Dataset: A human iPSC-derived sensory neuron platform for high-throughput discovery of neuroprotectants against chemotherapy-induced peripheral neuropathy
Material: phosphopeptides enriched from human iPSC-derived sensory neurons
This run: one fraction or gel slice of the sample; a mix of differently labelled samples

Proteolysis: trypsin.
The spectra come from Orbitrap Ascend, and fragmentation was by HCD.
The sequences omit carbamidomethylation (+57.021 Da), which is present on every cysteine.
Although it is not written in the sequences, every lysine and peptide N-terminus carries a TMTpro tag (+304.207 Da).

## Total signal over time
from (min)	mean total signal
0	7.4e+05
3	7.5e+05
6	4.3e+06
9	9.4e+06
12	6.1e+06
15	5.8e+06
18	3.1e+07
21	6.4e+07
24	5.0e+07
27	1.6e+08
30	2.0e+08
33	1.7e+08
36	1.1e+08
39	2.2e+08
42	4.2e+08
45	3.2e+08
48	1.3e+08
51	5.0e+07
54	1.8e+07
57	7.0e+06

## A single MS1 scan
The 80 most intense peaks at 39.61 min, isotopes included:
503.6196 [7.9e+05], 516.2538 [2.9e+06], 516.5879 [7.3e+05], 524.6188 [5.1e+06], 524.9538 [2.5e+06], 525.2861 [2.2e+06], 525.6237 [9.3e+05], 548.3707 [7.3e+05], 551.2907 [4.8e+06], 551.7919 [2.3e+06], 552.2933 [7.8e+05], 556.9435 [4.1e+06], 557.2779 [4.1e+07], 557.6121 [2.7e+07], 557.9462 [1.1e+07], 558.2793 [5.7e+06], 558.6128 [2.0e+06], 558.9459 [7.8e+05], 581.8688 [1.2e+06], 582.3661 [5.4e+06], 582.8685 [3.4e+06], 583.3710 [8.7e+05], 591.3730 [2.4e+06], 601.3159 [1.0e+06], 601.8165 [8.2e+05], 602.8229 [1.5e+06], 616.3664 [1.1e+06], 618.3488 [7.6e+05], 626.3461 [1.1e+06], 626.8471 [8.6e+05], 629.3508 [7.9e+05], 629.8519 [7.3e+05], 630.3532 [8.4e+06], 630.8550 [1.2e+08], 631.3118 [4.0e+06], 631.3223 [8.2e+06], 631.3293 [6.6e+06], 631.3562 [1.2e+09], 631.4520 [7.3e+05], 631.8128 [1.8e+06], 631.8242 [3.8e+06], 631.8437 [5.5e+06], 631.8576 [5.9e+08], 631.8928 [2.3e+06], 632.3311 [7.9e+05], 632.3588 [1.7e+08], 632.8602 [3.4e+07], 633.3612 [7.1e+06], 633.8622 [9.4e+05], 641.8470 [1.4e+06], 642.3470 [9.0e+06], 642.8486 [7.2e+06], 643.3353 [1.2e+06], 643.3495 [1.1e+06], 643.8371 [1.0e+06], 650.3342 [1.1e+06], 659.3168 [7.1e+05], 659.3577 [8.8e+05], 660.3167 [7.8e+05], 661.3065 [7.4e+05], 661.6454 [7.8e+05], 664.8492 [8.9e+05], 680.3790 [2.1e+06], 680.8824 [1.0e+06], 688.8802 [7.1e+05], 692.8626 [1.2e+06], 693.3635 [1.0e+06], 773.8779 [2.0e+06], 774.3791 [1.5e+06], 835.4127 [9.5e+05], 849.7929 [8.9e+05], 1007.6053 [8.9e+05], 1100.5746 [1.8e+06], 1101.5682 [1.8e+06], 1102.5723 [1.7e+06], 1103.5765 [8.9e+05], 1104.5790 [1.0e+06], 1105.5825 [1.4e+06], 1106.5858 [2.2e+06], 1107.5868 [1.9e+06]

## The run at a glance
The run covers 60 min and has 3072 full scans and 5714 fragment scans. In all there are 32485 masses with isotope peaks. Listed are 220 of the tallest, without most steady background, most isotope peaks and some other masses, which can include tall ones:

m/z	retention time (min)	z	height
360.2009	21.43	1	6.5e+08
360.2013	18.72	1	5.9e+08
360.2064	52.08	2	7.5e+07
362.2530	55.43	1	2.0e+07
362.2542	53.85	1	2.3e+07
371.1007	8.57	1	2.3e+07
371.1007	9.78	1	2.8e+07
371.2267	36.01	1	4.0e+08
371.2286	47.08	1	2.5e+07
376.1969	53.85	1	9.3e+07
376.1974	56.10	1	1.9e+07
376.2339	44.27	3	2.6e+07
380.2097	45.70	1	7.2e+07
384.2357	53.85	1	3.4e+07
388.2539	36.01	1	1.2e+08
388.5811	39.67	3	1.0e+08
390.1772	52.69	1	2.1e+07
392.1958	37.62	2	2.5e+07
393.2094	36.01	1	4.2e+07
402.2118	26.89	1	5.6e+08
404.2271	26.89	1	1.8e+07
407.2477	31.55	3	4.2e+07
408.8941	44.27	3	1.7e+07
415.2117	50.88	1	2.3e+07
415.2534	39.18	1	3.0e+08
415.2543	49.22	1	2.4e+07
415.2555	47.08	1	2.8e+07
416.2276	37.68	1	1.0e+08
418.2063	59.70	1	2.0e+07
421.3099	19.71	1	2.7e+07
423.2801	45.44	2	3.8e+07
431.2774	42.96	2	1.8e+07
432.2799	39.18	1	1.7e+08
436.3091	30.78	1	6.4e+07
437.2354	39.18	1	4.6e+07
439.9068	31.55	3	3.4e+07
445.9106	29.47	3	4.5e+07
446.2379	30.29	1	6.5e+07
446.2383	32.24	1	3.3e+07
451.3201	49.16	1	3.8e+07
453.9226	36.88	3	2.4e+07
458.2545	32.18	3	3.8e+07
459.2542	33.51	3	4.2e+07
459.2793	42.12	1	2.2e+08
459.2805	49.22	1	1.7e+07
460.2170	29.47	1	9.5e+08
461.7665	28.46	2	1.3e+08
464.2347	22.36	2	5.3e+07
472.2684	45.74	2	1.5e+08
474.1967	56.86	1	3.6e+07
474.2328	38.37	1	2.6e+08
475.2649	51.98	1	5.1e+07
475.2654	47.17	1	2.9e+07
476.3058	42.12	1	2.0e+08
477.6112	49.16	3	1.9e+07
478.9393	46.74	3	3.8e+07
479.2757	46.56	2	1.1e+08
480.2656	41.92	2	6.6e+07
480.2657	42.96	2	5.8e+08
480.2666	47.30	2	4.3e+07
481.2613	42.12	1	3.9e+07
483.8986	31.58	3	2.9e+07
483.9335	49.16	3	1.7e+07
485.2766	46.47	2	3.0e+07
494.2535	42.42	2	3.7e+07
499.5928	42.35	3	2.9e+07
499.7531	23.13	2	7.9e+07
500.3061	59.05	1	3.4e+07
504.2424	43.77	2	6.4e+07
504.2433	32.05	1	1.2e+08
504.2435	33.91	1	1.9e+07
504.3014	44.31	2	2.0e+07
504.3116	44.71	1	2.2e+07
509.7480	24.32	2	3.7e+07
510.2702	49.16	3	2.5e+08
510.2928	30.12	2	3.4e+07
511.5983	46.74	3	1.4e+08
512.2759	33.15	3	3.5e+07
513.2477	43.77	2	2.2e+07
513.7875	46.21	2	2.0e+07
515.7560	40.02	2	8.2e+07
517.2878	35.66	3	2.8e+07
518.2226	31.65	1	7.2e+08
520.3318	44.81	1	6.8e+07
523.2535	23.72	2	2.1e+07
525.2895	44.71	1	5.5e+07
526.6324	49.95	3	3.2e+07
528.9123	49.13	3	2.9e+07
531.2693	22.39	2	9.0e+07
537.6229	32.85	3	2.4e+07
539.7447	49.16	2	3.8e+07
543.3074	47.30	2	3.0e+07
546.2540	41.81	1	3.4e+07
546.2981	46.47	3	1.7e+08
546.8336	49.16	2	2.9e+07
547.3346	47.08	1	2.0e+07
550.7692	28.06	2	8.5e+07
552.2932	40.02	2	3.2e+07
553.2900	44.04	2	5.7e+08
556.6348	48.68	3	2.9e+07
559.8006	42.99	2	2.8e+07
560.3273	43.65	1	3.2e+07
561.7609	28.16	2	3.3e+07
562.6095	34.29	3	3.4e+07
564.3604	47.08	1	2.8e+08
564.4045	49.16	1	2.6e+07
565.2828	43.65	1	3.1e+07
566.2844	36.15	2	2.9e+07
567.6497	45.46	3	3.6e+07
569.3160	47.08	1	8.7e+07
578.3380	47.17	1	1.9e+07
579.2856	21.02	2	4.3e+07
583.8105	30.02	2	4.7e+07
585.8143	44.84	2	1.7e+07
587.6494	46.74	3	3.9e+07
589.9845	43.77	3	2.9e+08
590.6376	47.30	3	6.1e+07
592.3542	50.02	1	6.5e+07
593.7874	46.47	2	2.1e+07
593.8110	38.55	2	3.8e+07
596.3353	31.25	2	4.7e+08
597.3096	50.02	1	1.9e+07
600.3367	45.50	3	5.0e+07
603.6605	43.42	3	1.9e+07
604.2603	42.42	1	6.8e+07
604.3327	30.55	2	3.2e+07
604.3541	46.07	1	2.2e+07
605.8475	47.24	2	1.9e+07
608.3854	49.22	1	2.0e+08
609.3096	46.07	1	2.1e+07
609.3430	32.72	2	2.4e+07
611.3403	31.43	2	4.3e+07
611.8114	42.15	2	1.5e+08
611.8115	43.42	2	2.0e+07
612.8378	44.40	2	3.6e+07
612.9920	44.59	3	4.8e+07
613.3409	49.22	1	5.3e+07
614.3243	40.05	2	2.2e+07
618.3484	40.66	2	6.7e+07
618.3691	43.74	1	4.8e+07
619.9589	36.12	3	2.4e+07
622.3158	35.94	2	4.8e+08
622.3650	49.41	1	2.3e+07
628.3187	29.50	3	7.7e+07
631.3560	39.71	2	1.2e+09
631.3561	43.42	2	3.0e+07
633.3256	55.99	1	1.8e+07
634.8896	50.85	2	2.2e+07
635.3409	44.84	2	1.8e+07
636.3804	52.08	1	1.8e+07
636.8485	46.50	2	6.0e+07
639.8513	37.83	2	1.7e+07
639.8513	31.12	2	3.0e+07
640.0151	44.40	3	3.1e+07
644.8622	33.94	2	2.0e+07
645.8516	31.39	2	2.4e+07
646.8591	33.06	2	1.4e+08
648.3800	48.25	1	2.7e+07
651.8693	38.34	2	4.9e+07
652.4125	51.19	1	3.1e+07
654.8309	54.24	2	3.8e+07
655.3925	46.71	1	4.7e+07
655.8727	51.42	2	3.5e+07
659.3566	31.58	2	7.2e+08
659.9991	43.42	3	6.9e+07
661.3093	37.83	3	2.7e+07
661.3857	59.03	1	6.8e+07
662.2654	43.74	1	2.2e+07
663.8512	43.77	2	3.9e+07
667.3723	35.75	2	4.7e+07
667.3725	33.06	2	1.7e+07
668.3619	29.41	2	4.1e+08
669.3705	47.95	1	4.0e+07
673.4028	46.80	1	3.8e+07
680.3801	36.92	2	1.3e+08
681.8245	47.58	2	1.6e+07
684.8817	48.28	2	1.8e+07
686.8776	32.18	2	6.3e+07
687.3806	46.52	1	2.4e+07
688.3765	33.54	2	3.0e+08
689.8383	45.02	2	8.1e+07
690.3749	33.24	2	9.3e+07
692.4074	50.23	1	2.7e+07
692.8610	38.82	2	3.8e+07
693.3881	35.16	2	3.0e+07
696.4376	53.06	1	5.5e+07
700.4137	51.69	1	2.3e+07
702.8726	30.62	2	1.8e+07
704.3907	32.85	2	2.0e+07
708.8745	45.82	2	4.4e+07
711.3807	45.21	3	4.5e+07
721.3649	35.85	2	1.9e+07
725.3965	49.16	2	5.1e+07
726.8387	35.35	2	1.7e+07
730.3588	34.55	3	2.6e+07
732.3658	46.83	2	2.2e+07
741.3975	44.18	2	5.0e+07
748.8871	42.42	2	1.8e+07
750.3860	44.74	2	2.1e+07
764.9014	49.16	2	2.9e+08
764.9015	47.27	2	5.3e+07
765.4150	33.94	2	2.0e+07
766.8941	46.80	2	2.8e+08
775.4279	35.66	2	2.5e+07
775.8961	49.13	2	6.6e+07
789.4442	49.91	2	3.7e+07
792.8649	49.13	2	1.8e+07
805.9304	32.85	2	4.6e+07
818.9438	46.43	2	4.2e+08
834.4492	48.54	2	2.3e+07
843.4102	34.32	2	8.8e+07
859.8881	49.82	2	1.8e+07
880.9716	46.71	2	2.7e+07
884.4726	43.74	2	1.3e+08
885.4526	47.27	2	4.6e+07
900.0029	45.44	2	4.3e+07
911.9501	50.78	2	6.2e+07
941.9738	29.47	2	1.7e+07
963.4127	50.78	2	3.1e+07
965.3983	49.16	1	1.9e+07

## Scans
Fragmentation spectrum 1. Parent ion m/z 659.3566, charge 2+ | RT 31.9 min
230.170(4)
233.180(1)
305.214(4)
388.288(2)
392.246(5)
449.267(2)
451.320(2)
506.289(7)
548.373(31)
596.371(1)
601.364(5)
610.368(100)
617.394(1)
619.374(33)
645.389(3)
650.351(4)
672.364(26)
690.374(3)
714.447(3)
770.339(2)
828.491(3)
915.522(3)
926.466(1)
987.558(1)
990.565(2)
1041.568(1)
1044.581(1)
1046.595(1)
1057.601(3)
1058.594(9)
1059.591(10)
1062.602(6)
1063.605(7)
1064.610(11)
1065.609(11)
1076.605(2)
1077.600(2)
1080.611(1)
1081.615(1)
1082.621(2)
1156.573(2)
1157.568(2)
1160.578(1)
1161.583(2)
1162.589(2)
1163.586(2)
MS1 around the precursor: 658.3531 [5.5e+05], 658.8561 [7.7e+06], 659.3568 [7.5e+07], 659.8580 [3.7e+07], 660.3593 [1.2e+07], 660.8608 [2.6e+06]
Ions assigned: 451.32 (y1), 548.37 (y2), 926.47 (y6), 392.25 (b1), 449.27 (b2), 506.29 (b3), 770.34 (b5), 617.39 (y3-H3PO4), 714.45 (y4-H3PO4), 828.49 (y6-H3PO4), 672.36 (b5-H3PO4), 610.37 (precursor-H3PO4^2), 650.35 (precursor-H2O^2), 305.21 (intact tag)
Ranked matches:
  SGGPS(ph)PK	99%
From: RNA binding motif protein, X-linked-like-1 (RBMXL1, Q96E39)

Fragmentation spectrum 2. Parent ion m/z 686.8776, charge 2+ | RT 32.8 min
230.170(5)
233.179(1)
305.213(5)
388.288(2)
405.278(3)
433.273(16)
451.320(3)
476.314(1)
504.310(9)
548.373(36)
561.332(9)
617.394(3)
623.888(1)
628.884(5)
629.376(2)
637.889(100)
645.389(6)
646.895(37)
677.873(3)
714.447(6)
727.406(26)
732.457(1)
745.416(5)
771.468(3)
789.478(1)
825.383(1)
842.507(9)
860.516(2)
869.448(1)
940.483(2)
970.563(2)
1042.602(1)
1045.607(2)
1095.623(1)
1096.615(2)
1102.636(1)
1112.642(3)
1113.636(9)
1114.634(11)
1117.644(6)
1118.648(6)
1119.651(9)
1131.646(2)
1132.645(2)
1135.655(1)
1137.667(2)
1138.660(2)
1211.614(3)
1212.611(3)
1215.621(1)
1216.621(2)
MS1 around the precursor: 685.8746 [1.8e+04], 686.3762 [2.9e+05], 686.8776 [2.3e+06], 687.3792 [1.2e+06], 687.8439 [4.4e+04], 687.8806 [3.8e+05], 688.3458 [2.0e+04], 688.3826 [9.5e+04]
Ions assigned: 451.32 (y1), 548.37 (y2), 869.45 (y5), 940.48 (y6), 433.27 (b1), 504.31 (b2), 561.33 (b3), 825.38 (b5), 617.39 (y3-H3PO4), 714.45 (y4-H3PO4), 771.47 (y5-H3PO4), 842.51 (y6-H3PO4), 727.41 (b5-H3PO4), 405.28 (a1), 476.31 (a2), 637.89 (precursor-H3PO4^2), 677.87 (precursor-H2O^2), 305.21 (intact tag)
Ranked matches:
  QAGPS(ph)PK	99%
From: Protein dispatched homolog 2 (DISP2, A7MBM2)

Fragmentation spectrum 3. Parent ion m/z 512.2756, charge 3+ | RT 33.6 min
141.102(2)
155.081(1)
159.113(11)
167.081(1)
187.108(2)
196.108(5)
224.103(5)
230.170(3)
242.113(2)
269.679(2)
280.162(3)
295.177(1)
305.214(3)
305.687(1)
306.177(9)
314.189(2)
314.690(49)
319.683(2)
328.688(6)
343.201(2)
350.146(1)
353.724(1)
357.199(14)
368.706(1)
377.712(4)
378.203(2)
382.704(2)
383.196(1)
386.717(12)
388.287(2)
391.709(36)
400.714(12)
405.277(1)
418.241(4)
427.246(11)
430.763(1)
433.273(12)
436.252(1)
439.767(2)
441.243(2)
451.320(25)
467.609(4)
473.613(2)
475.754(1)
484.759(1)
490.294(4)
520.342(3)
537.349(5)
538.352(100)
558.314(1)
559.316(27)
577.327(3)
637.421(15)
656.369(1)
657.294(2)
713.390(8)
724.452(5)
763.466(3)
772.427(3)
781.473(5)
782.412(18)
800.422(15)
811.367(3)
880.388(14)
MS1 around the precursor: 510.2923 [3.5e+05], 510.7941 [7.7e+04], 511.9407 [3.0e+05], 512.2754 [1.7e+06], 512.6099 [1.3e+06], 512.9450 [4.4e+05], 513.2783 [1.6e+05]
Ions assigned: 451.32 (y1), 538.35 (y2), 269.68 (y2^2), 637.42 (y3), 724.45 (y4), 781.47 (y5), 439.77 (y6^2), 433.27 (b1), 490.29 (b2), 657.29 (b3), 811.37 (b5), 520.34 (y2-H2O), 353.72 (y4-H2O^2), 763.47 (y5-H2O), 430.76 (y6-H2O^2), 559.32 (b3-H3PO4), 656.37 (b4-H3PO4), 713.39 (b5-H3PO4), 800.42 (b6-H3PO4), 880.39 (b6-H2O), 405.28 (a1), 155.08 (int PG), 159.11 (int SV-CO), 187.11 (int SV), 224.10 (int PGS-H2O), 242.11 (int PGS), 305.21 (intact tag)
Ranked matches:
  QGS(ph)PGSVSK	99%
From: Insulin-like growth factor 2 mRNA-binding protein 3 (IGF2BP3, O00425)

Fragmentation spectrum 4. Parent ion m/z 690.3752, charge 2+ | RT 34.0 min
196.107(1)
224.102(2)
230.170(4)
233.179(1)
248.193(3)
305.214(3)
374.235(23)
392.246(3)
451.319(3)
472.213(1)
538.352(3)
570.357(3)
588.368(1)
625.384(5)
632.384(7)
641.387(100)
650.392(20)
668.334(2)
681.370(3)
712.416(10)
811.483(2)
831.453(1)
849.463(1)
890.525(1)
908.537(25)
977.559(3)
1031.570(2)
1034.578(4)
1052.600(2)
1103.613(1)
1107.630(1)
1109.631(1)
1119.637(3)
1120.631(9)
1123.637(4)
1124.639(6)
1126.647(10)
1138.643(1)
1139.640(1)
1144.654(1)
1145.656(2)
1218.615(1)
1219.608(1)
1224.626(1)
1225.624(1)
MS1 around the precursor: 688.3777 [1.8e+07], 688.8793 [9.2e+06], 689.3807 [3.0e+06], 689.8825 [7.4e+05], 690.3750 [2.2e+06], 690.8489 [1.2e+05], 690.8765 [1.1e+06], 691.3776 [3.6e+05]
Ions assigned: 451.32 (y1), 538.35 (y2), 625.38 (y3), 712.42 (y4), 811.48 (y5), 908.54 (y6), 472.21 (b1), 668.33 (b3), 890.53 (y6-H2O), 570.36 (b3-H3PO4), 831.45 (b6-H3PO4), 641.39 (precursor-H3PO4^2), 681.37 (precursor-H2O^2), 305.21 (intact tag)
Ranked matches:
  S(ph)PVSSSK	99%
From: Nuclear receptor coactivator 6 (NCOA6, Q14686)

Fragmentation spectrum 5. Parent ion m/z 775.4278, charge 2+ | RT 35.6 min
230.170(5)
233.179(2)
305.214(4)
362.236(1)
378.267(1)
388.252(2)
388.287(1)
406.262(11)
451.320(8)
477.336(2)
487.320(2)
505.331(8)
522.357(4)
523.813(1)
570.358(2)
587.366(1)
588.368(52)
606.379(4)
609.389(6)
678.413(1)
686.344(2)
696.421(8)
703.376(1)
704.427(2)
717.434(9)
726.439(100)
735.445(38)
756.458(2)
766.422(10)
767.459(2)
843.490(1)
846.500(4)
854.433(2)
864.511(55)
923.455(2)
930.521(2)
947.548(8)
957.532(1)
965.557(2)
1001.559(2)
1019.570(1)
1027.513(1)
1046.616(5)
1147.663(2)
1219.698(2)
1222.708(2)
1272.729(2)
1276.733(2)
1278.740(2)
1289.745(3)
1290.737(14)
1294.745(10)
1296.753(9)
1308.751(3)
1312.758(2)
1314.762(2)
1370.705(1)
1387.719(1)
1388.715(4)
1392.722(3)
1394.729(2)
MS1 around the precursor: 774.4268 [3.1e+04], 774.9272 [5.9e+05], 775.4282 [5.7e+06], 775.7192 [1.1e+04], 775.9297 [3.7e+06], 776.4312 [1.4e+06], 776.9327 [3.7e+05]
Ions assigned: 451.32 (y1), 522.36 (y2), 609.39 (y3), 696.42 (y4), 767.46 (y5), 864.51 (y6), 406.26 (b1), 505.33 (b2), 686.34 (b3), 854.43 (b5), 678.41 (y4-H2O), 846.50 (y6-H2O), 947.55 (y7-H3PO4), 1027.51 (y7-H2O), 1046.62 (y8-H3PO4), 523.81 (y8-H3PO4^2), 487.32 (b2-H2O), 588.37 (b3-H3PO4), 756.46 (b5-H3PO4), 843.49 (b6-H3PO4), 923.46 (b6-H2O), 930.52 (b7-H3PO4), 1001.56 (b8-H3PO4), 378.27 (a1), 477.34 (a2), 726.44 (precursor-H3PO4^2), 766.42 (precursor-H2O^2), 305.21 (intact tag)
Ranked matches:
  TVT(ph)PASSAK	99%
From: Dihydropyrimidinase-related protein 2 (DPYSL2, Q16555)

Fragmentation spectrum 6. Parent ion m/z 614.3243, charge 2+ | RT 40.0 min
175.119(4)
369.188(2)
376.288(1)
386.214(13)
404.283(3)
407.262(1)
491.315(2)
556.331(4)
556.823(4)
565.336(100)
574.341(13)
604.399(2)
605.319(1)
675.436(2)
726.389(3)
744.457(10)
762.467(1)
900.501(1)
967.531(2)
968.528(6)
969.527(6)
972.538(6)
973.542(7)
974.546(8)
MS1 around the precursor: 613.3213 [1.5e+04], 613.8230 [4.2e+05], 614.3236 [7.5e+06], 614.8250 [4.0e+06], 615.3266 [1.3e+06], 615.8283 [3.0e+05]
Ions assigned: 175.12 (y1), 386.21 (y3), 404.28 (b1), 491.32 (b2), 604.40 (b3), 675.44 (b4), 369.19 (y3-NH3), 726.39 (y7-H3PO4), 744.46 (b5-H3PO4), 376.29 (a1), 565.34 (precursor-H3PO4^2), 605.32 (precursor-H2O^2)
Ranked matches:
  VSLAS(ph)PNR	99%
From: Uncharacterized protein KIAA1958 (KIAA1958, Q8N8K9)

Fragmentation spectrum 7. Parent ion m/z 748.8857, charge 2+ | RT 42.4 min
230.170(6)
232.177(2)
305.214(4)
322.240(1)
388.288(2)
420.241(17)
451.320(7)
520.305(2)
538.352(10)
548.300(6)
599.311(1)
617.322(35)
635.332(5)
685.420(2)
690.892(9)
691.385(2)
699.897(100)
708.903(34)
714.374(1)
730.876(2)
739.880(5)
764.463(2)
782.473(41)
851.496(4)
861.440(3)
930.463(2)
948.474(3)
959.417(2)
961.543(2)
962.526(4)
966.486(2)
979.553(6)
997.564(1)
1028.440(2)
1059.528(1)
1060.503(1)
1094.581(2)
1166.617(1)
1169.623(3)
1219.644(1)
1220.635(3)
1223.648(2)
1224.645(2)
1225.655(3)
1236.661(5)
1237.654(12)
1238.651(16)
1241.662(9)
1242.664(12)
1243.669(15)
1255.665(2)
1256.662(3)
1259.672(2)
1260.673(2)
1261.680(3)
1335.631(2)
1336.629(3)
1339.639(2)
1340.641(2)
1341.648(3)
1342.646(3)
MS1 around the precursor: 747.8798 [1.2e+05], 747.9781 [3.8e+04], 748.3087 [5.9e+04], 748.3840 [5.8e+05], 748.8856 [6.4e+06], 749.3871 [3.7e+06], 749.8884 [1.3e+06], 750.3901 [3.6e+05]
Ions assigned: 451.32 (y1), 538.35 (y2), 685.42 (y3), 782.47 (y4), 420.24 (b1), 548.30 (b2), 959.42 (b5), 764.46 (y4-H2O), 851.50 (y5-H3PO4), 979.55 (y6-H3PO4), 1059.53 (y6-H2O), 1060.50 (y6-NH3), 617.32 (b3-H3PO4), 714.37 (b4-H3PO4), 861.44 (b5-H3PO4), 948.47 (b6-H3PO4), 1028.44 (b6-H2O), 520.31 (a2), 699.90 (precursor-H3PO4^2), 739.88 (precursor-H2O^2), 305.21 (intact tag)
Ranked matches:
  DQS(ph)PFSK	99%
From: Peptidyl-prolyl cis-trans isomerase G (PPIG, Q13427)

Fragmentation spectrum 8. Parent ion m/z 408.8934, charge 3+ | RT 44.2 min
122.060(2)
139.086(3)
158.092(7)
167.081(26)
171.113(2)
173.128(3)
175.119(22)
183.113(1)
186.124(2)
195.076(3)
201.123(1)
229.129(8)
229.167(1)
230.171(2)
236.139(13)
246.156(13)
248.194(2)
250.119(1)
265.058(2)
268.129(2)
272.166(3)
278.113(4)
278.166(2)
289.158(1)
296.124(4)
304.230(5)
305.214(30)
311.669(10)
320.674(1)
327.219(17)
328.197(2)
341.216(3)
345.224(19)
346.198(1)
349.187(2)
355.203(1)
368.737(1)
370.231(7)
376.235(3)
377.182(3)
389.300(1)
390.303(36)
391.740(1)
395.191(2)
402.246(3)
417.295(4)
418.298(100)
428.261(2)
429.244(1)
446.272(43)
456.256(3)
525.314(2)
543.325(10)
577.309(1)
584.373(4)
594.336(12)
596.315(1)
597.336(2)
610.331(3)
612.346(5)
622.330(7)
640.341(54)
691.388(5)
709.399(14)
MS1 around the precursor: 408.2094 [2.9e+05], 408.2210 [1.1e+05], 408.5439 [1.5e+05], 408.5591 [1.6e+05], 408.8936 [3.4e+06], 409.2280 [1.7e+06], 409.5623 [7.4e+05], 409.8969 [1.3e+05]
Ions assigned: 175.12 (y1), 246.16 (y2), 345.22 (y3), 446.27 (y4), 543.33 (y5), 272.17 (y5^2), 418.30 (b1), 158.09 (y1-NH3), 229.13 (y2-NH3), 328.20 (y3-NH3), 428.26 (y4-H2O), 429.24 (y4-NH3), 525.31 (y5-H2O), 612.35 (y6-H3PO4), 709.40 (y7-H3PO4), 355.20 (y7-H3PO4^2), 584.37 (b3-H3PO4), 390.30 (a1), 376.24 (precursor-H3PO4^3), 171.11 (int VA), 173.13 (int TV-CO), 183.11 (int TV-H2O), 201.12 (int TV), 265.06 (int PS(ph)), 305.21 (intact tag)
Ranked matches:
  LPS(ph)PTVAR	99%
From: Supervillin (SVIL, O95425)

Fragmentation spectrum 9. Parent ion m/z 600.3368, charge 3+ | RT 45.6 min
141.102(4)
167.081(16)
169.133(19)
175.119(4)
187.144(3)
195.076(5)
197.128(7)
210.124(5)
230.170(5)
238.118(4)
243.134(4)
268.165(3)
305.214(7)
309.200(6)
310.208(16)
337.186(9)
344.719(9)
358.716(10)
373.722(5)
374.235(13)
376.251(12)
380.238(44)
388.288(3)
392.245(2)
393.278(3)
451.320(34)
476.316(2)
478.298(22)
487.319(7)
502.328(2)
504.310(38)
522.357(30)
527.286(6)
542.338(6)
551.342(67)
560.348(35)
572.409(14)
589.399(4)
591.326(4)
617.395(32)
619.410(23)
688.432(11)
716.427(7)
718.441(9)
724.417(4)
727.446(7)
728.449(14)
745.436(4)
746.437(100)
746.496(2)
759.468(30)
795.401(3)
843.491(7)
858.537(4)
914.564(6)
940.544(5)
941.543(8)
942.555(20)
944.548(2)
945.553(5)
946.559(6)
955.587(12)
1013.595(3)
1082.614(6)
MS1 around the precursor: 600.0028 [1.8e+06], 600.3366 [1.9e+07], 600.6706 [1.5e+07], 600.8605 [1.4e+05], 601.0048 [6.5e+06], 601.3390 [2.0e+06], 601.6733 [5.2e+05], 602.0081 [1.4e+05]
Ions assigned: 451.32 (y1), 522.36 (y2), 619.41 (y3), 310.21 (y3^2), 527.29 (y7^2), 376.25 (b1), 504.31 (b2), 617.40 (b3), 746.44 (b4), 843.49 (b5), 942.56 (b6), 1013.60 (b7), 688.43 (y4-H3PO4), 344.72 (y4-H3PO4^2), 759.47 (y5-H3PO4), 380.24 (y5-H3PO4^2), 858.54 (y6-H3PO4), 955.59 (y7-H3PO4), 478.30 (y7-H3PO4^2), 1082.61 (b8-H3PO4), 476.32 (a2), 589.40 (a3), 718.44 (a4), 914.56 (a6), 169.13 (int PV-CO), 197.13 (int PV), 243.13 (int LE), 268.17 (int PVA), 305.21 (intact tag)
Ranked matches:
  AQLEPVAS(ph)PAK	99%
From: Plectin (PLEC, Q15149)

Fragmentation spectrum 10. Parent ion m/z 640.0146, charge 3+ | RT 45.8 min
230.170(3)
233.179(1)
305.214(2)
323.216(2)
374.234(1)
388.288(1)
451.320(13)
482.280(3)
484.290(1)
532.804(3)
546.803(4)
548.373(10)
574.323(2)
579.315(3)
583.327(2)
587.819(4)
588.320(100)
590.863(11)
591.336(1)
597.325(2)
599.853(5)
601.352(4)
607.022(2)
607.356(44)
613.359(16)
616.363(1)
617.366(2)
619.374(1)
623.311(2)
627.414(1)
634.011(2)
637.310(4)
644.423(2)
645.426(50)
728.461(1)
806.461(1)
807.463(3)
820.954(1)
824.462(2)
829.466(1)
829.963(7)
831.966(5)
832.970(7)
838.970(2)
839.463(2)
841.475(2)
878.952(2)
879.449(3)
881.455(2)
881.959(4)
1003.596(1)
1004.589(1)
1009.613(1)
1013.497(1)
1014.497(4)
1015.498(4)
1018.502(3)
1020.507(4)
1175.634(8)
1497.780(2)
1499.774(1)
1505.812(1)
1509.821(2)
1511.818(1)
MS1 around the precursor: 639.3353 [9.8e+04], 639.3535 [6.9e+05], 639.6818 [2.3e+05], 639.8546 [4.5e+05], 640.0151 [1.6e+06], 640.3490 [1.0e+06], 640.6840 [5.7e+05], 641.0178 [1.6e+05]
Ions assigned: 451.32 (y1), 548.37 (y2), 645.43 (y3), 323.22 (y3^2), 619.37 (b3), 482.28 (b6^2), 546.80 (b7^2), 637.31 (b8^2), 627.41 (y3-H2O), 728.46 (y4-H3PO4), 1175.63 (b8-H3PO4), 588.32 (b8-H3PO4^2), 607.36 (precursor-H3PO4^3), 634.01 (precursor-H2O^3), 305.21 (intact tag)
Ranked matches:
  TVNSTRET(ph)PPK	99%
From: Heterochromatin protein 1-binding protein 3 (HP1BP3, Q5SSJ5)

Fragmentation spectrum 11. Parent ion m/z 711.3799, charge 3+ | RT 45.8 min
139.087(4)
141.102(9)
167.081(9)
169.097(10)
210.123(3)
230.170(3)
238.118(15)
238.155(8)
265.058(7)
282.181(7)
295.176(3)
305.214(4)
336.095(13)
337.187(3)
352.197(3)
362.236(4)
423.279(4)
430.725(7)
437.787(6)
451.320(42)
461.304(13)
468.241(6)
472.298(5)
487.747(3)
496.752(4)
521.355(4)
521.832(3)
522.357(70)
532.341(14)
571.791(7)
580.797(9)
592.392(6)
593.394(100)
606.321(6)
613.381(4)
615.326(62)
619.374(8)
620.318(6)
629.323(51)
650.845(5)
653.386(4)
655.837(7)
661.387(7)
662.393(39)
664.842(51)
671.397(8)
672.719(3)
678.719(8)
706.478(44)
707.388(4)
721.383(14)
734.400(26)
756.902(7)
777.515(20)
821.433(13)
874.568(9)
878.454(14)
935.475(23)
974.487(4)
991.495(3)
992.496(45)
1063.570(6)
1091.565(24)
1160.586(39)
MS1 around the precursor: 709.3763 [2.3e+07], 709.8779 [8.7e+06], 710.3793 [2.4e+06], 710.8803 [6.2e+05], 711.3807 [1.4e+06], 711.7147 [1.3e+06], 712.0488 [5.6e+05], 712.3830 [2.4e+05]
Ions assigned: 451.32 (y1), 522.36 (y2), 593.39 (y3), 706.48 (y4), 777.52 (y5), 874.57 (y6), 437.79 (y6^2), 362.24 (b1), 461.30 (b2), 532.34 (b3), 619.37 (b4), 734.40 (b5), 821.43 (b6), 878.45 (b7), 935.48 (b8), 992.50 (b9), 1091.57 (b10), 472.30 (y7-H3PO4^2), 521.83 (y8-H3PO4^2), 974.49 (b9-H2O), 1160.59 (b11-H3PO4), 1063.57 (a10), 678.72 (precursor-H3PO4^3), 141.10 (int PA-CO), 169.10 (int PA), 265.06 (int S(ph)P), 282.18 (int PAL), 336.10 (int S(ph)PA), 305.21 (intact tag)
Ranked matches:
  GVASDSGGGVS(ph)PALAAK	99%
From: Formin-2 (FMN2, Q9NZ56)

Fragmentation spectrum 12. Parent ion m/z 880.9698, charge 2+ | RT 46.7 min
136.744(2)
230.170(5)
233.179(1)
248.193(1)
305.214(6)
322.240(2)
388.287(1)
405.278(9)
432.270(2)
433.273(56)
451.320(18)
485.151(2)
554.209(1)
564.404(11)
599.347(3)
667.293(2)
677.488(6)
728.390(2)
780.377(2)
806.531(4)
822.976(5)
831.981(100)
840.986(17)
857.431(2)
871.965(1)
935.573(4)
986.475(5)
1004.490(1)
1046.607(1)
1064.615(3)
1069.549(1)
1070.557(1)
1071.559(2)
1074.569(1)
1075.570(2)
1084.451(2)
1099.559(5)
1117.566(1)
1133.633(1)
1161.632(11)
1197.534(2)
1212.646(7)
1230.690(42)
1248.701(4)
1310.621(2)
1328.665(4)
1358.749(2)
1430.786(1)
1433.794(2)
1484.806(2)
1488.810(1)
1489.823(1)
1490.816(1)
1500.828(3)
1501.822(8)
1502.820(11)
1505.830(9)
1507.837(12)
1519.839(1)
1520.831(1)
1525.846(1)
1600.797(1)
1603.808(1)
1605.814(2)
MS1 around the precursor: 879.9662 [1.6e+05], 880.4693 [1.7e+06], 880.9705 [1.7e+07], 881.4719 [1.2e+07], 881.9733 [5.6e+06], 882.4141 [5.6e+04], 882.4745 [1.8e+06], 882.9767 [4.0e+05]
Ions assigned: 451.32 (y1), 564.40 (y2), 677.49 (y3), 806.53 (y4), 935.57 (y5), 1064.62 (y6), 1328.67 (y8), 433.27 (b1), 1084.45 (b6), 1197.53 (b7), 1310.62 (b8), 1046.61 (y6-H2O), 1133.63 (y7-H3PO4), 1230.69 (y8-H3PO4), 599.35 (b3-H3PO4), 728.39 (b4-H3PO4), 857.43 (b5-H3PO4), 986.48 (b6-H3PO4), 1099.56 (b7-H3PO4), 1212.65 (b8-H3PO4), 405.28 (a1), 831.98 (precursor-H3PO4^2), 871.97 (precursor-H2O^2), 305.21 (intact tag)
Ranked matches:
  QPS(ph)EEEIIK	99%
From: Astrocytic phosphoprotein PEA-15 (PEA15, Q15121)

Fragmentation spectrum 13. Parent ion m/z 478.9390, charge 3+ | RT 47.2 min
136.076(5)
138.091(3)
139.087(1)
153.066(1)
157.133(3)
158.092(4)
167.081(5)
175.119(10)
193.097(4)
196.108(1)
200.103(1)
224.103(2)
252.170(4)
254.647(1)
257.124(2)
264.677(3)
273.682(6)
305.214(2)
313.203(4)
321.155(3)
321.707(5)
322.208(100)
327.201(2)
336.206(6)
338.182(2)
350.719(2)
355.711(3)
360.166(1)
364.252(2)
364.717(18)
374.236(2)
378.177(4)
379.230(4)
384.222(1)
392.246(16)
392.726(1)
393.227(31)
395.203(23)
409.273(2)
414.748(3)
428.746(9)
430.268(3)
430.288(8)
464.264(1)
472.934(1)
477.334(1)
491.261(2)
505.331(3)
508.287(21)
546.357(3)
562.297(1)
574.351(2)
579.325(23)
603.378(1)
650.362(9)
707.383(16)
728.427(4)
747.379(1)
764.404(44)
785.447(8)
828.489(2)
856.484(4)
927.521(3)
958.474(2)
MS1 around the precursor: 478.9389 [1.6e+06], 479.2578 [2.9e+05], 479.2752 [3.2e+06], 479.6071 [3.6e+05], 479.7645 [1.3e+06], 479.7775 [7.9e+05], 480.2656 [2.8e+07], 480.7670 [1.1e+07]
Ions assigned: 175.12 (y1), 338.18 (y2), 395.20 (y3), 508.29 (y4), 254.65 (y4^2), 579.33 (y5), 650.36 (y6), 707.38 (y7), 764.40 (y8), 392.25 (b1), 505.33 (b2), 574.35 (b3), 728.43 (b5), 785.45 (b6), 856.48 (b7), 927.52 (b8), 158.09 (y1-NH3), 321.16 (y2-NH3), 378.18 (y3-NH3), 491.26 (y4-NH3), 562.30 (y5-NH3), 747.38 (y8-NH3), 364.25 (a1), 477.33 (a2), 546.36 (a3), 828.49 (a7), 472.93 (precursor-H2O^3), 139.09 (int S(-h2o)P-CO), 167.08 (int S(-h2o)P), 200.10 (int GAA), 224.10 (int S(-h2o)PG), 257.12 (int GGAA), 136.08 (imm Y), 305.21 (intact tag)
Ranked matches:
  SLS(-h2o)PGGAALGYR	90%
From: RNA-binding protein 15 (RBM15, Q96T37)

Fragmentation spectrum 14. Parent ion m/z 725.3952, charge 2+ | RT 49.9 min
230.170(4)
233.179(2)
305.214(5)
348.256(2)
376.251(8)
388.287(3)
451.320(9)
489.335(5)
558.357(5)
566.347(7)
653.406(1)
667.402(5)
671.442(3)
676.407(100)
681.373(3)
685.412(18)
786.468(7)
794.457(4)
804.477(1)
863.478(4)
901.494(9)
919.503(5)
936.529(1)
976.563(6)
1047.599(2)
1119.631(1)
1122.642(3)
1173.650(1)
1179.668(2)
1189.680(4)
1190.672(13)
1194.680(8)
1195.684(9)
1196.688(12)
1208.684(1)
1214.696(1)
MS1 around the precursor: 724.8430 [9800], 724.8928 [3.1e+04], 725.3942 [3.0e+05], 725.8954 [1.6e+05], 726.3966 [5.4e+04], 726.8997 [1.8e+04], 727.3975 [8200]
Ions assigned: 451.32 (y1), 566.35 (y2), 681.37 (y3), 794.46 (y4), 376.25 (b1), 489.34 (b2), 863.48 (y5-H3PO4), 976.56 (y6-H3PO4), 558.36 (b3-H3PO4), 671.44 (b4-H3PO4), 786.47 (b5-H3PO4), 901.49 (b6-H3PO4), 348.26 (a1), 676.41 (precursor-H3PO4^2), 305.21 (intact tag)
Ranked matches:
  ALS(ph)LDDK	99%
From: Phosphatidylinositol polyphosphate 5-phosphatase type IV (INPP5E, Q9NRR6)

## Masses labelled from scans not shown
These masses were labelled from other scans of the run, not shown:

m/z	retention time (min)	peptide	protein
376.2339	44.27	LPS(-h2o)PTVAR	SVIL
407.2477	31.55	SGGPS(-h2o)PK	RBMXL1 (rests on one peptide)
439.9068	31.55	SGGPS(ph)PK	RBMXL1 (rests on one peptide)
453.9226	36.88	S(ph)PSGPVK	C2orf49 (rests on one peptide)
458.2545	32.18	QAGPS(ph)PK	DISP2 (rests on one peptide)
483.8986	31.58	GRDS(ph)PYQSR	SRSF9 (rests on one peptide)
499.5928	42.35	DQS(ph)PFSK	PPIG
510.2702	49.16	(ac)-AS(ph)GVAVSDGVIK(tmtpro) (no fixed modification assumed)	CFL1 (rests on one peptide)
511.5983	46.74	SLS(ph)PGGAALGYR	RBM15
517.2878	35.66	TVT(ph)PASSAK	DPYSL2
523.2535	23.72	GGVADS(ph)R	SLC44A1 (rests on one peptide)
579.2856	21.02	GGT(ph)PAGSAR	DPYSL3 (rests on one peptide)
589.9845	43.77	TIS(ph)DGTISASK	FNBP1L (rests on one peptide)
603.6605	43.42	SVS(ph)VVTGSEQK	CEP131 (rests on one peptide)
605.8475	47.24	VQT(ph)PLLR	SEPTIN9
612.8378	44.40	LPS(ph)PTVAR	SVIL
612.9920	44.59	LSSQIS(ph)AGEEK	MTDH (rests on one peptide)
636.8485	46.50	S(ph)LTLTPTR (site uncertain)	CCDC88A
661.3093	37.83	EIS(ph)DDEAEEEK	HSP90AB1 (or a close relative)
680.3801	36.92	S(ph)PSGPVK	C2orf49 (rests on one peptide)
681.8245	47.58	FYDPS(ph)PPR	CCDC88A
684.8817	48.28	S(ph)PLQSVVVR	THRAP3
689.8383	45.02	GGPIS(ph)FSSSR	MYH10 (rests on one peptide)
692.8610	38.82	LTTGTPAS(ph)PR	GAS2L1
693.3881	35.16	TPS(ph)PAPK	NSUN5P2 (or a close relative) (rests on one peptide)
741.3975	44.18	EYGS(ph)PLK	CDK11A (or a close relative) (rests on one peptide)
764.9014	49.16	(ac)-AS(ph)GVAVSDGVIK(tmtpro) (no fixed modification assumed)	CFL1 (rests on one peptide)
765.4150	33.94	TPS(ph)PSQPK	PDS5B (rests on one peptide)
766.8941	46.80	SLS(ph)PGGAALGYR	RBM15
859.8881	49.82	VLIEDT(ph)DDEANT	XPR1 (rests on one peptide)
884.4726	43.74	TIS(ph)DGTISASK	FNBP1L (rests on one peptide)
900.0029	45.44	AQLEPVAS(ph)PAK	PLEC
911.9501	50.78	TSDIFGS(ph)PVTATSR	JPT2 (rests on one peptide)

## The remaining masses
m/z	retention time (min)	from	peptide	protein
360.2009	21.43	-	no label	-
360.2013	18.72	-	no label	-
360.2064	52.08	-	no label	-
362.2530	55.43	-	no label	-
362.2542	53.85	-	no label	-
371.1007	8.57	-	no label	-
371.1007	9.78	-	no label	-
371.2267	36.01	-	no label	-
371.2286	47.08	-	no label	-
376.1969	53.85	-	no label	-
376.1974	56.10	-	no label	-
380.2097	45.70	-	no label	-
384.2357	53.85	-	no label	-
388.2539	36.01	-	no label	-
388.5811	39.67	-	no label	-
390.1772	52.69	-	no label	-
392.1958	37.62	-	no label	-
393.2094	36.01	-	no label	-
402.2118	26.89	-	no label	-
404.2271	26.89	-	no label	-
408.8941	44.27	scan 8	LPS(ph)PTVAR	SVIL
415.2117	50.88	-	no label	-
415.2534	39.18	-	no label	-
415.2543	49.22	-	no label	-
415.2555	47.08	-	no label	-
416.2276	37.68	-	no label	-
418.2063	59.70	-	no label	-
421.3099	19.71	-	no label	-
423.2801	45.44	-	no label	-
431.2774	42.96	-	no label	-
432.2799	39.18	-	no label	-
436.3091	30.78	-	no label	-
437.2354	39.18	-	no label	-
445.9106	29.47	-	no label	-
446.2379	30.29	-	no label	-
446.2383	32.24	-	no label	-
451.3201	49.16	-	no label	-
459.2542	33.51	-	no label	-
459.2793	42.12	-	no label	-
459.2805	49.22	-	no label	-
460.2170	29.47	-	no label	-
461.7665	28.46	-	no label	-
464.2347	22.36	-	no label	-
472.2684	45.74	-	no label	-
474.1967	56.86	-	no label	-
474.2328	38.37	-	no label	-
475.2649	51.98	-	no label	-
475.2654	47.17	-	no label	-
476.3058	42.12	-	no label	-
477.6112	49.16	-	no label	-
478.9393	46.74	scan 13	SLS(-h2o)PGGAALGYR	RBM15
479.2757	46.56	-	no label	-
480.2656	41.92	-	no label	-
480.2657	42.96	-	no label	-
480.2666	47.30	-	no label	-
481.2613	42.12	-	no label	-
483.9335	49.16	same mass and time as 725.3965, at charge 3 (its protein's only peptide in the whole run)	ALS(ph)LDDK	INPP5E (rests on one peptide)
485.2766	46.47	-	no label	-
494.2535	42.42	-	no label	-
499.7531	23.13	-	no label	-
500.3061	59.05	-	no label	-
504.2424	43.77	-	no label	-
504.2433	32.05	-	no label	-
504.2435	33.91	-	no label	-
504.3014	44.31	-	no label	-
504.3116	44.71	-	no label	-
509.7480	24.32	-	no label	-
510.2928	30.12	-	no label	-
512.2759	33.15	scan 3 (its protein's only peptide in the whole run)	QGS(ph)PGSVSK	IGF2BP3 (rests on one peptide)
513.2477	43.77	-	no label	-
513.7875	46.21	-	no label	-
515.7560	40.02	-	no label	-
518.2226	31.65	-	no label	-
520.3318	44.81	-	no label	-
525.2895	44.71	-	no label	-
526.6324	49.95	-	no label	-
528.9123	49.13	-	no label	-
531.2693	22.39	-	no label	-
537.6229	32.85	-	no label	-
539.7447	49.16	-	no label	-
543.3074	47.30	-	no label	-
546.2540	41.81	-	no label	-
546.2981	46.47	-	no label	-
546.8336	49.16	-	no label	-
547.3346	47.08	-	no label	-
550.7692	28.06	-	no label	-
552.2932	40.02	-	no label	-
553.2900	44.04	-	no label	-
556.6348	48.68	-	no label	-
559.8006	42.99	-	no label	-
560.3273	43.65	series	probably an ethoxylated polymer, one of a series 44.026 Da apart in neutral mass	-
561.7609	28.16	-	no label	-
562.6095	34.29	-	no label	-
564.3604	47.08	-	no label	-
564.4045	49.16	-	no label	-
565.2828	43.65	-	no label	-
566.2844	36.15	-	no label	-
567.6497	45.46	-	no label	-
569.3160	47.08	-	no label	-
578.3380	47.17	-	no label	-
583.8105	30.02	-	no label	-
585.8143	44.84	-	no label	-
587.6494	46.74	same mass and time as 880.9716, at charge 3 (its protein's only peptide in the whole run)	QPS(ph)EEEIIK	PEA15 (rests on one peptide)
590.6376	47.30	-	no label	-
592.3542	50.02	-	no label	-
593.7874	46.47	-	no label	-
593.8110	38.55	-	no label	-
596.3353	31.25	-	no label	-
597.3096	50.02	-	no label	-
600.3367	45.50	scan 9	AQLEPVAS(ph)PAK	PLEC
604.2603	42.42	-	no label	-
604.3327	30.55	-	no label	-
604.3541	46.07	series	probably an ethoxylated polymer, one of a series 44.026 Da apart in neutral mass	-
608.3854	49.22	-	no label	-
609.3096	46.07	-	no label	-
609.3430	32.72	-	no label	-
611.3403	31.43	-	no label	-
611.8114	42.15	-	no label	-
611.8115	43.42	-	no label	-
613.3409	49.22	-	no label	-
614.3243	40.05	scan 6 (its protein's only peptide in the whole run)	VSLAS(ph)PNR	KIAA1958 (rests on one peptide)
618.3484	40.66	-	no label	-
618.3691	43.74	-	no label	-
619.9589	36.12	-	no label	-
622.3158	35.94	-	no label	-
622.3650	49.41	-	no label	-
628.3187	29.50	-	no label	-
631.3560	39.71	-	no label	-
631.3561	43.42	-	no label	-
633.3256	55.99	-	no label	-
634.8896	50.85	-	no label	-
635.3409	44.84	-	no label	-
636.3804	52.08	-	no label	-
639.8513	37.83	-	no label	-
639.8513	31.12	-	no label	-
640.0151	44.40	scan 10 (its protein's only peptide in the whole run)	TVNSTRET(ph)PPK	HP1BP3 (rests on one peptide)
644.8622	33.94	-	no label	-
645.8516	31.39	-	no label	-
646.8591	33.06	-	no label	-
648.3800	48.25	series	probably an ethoxylated polymer, one of a series 44.026 Da apart in neutral mass	-
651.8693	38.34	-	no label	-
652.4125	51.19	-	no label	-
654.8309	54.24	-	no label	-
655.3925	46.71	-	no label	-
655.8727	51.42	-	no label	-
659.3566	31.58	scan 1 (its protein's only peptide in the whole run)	SGGPS(ph)PK	RBMXL1 (rests on one peptide)
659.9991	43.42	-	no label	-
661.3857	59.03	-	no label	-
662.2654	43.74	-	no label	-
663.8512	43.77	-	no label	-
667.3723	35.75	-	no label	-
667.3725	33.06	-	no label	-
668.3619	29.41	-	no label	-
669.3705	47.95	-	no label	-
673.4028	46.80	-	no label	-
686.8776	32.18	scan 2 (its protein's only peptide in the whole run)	QAGPS(ph)PK	DISP2 (rests on one peptide)
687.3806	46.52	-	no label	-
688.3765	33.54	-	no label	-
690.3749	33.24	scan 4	S(ph)PVSSSK	NCOA6
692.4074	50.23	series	probably an ethoxylated polymer, one of a series 44.026 Da apart in neutral mass	-
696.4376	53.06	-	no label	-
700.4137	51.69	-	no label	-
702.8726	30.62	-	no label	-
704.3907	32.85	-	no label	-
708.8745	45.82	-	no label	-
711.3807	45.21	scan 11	GVASDSGGGVS(ph)PALAAK	FMN2
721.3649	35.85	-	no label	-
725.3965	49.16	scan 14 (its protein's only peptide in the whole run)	ALS(ph)LDDK	INPP5E (rests on one peptide)
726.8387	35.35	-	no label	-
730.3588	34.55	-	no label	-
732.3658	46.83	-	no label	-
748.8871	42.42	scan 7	DQS(ph)PFSK	PPIG
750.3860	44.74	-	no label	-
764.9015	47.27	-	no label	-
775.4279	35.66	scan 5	TVT(ph)PASSAK	DPYSL2
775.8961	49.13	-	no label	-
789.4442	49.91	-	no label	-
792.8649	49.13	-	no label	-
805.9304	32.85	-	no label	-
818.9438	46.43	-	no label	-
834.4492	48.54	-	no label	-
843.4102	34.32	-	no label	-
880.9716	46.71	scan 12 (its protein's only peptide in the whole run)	QPS(ph)EEEIIK	PEA15 (rests on one peptide)
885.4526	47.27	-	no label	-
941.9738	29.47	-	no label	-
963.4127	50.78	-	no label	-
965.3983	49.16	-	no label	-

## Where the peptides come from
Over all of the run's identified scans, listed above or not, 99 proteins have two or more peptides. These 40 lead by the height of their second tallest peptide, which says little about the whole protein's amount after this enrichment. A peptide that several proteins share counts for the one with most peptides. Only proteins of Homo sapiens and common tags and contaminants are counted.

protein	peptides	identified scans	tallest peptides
Girdin (CCDC88A, Q3V6T2)	2	21	6.0e+07 1.6e+07
GAS2-like protein 1 (GAS2L1, Q99501)	3	10	3.8e+07 9.0e+06 6.3e+05
Paralemmin-1 (PALM, O75781)	2	26	4.1e+07 6.7e+06
Heat shock protein HSP 90-beta (HSP90AB1, P08238) (or a close relative)	3	9	2.7e+07 6.0e+06 2.2e+06
Microtubule-associated protein 1B (MAP1B, P46821)	10	22	6.3e+06 5.6e+06 2.5e+06
Nuclear receptor coactivator 6 (NCOA6, Q14686)	2	14	9.3e+07 4.2e+06
Peptidyl-prolyl cis-trans isomerase G (PPIG, Q13427)	3	18	2.9e+07 3.5e+06 1.8e+05
Thyroid hormone receptor-associated protein 3 (THRAP3, Q9Y2W1)	5	13	1.8e+07 2.9e+06 1.1e+06
Adenomatous polyposis coli protein (APC, P25054)	6	6	2.8e+06 2.3e+06 1.1e+06
Neuroblast differentiation-associated protein AHNAK (AHNAK, Q09666)	6	7	2.3e+06 1.6e+06 1.4e+06
Serine/arginine-rich splicing factor 2 (SRSF2, Q01130)	2	4	1.0e+07 1.6e+06
RNA-binding protein Raly (RALY, Q9UKM9)	2	6	1.5e+07 1.5e+06
Bcl-2-associated transcription factor 1 (BCLAF1, Q9NYF8)	5	11	1.5e+06 1.4e+06 5.0e+05
Serine/arginine repetitive matrix protein 2 (SRRM2, Q9UQ35)	15	24	6.9e+06 1.2e+06 1.1e+06
Dihydropyrimidinase-related protein 2 (DPYSL2, Q16555)	2	9	2.8e+07 1.1e+06
Striated muscle preferentially expressed protein kinase (SPEG, Q15772)	4	4	1.3e+06 1.0e+06 2.4e+05
Calnexin (CANX, P27824)	3	3	1.3e+07 9.4e+05 3.3e+04
C2 domain-containing protein 5 (C2CD5, Q86YS7)	2	5	3.8e+06 9.3e+05
Protein scribble homolog (SCRIB, Q14160)	3	3	3.1e+06 9.2e+05 1.9e+05
SWI/SNF complex subunit SMARCC2 (SMARCC2, Q8TAQ2)	3	4	1.9e+06 8.6e+05 0
Eukaryotic translation initiation factor 4B (EIF4B, P23588)	3	11	2.2e+06 8.2e+05 0
182 kDa tankyrase-1-binding protein (TNKS1BP1, Q9C0C2)	3	3	1.0e+06 7.9e+05 0
Vimentin (VIM, P08670)	4	4	1.1e+06 7.8e+05 3.7e+05
Serine/arginine repetitive matrix protein 1 (SRRM1, Q8IYB3)	10	21	8.0e+06 7.3e+05 2.3e+05
Membrane-associated guanylate kinase, WW and PDZ domain-containing protein 1 (MAGI1, Q96QZ7)	2	2	8.6e+05 7.1e+05
Septin-9 (SEPTIN9, Q9UHD8)	3	14	1.9e+07 7.0e+05 3.9e+05
Microtubule-associated protein 2 (MAP2, P11137)	3	4	7.4e+05 7.0e+05 6.9e+05
Transmembrane protein 132A (TMEM132A, Q24JP5)	2	2	8.6e+05 6.8e+05
Protein capicua homolog (CIC, Q96RK0)	3	3	5.1e+06 6.6e+05 2.1e+05
Supervillin (SVIL, O95425)	2	14	3.6e+07 5.6e+05
Partitioning defective 3 homolog (PARD3, Q8TEW0)	2	5	6.0e+06 5.6e+05
Sorbin and SH3 domain-containing protein 1 (SORBS1, Q9BX66)	2	4	7.4e+05 5.3e+05
Sodium bicarbonate cotransporter 3 (SLC4A7, Q9Y6M7)	2	2	1.3e+06 5.1e+05
Glial fibrillary acidic protein (GFAP, P14136)	5	6	2.8e+06 4.8e+05 2.8e+05
Cdc42 effector protein 1 (CDC42EP1, Q00587)	3	8	1.3e+06 4.6e+05 0
Heterogeneous nuclear ribonucleoproteins A2/B1 (HNRNPA2B1, P22626)	2	3	4.0e+06 4.5e+05
Ankyrin repeat domain-containing protein 17 (ANKRD17, O75179)	2	3	8.5e+05 4.5e+05
E3 ubiquitin-protein ligase TRIP12 (TRIP12, Q14669)	4	9	3.8e+06 3.7e+05 0
Heat shock protein HSP 90-alpha (HSP90AA1, P07900)	2	2	8.5e+06 3.5e+05
Cdc42 effector protein 4 (CDC42EP4, Q9H3Q1)	2	2	3.6e+05 3.3e+05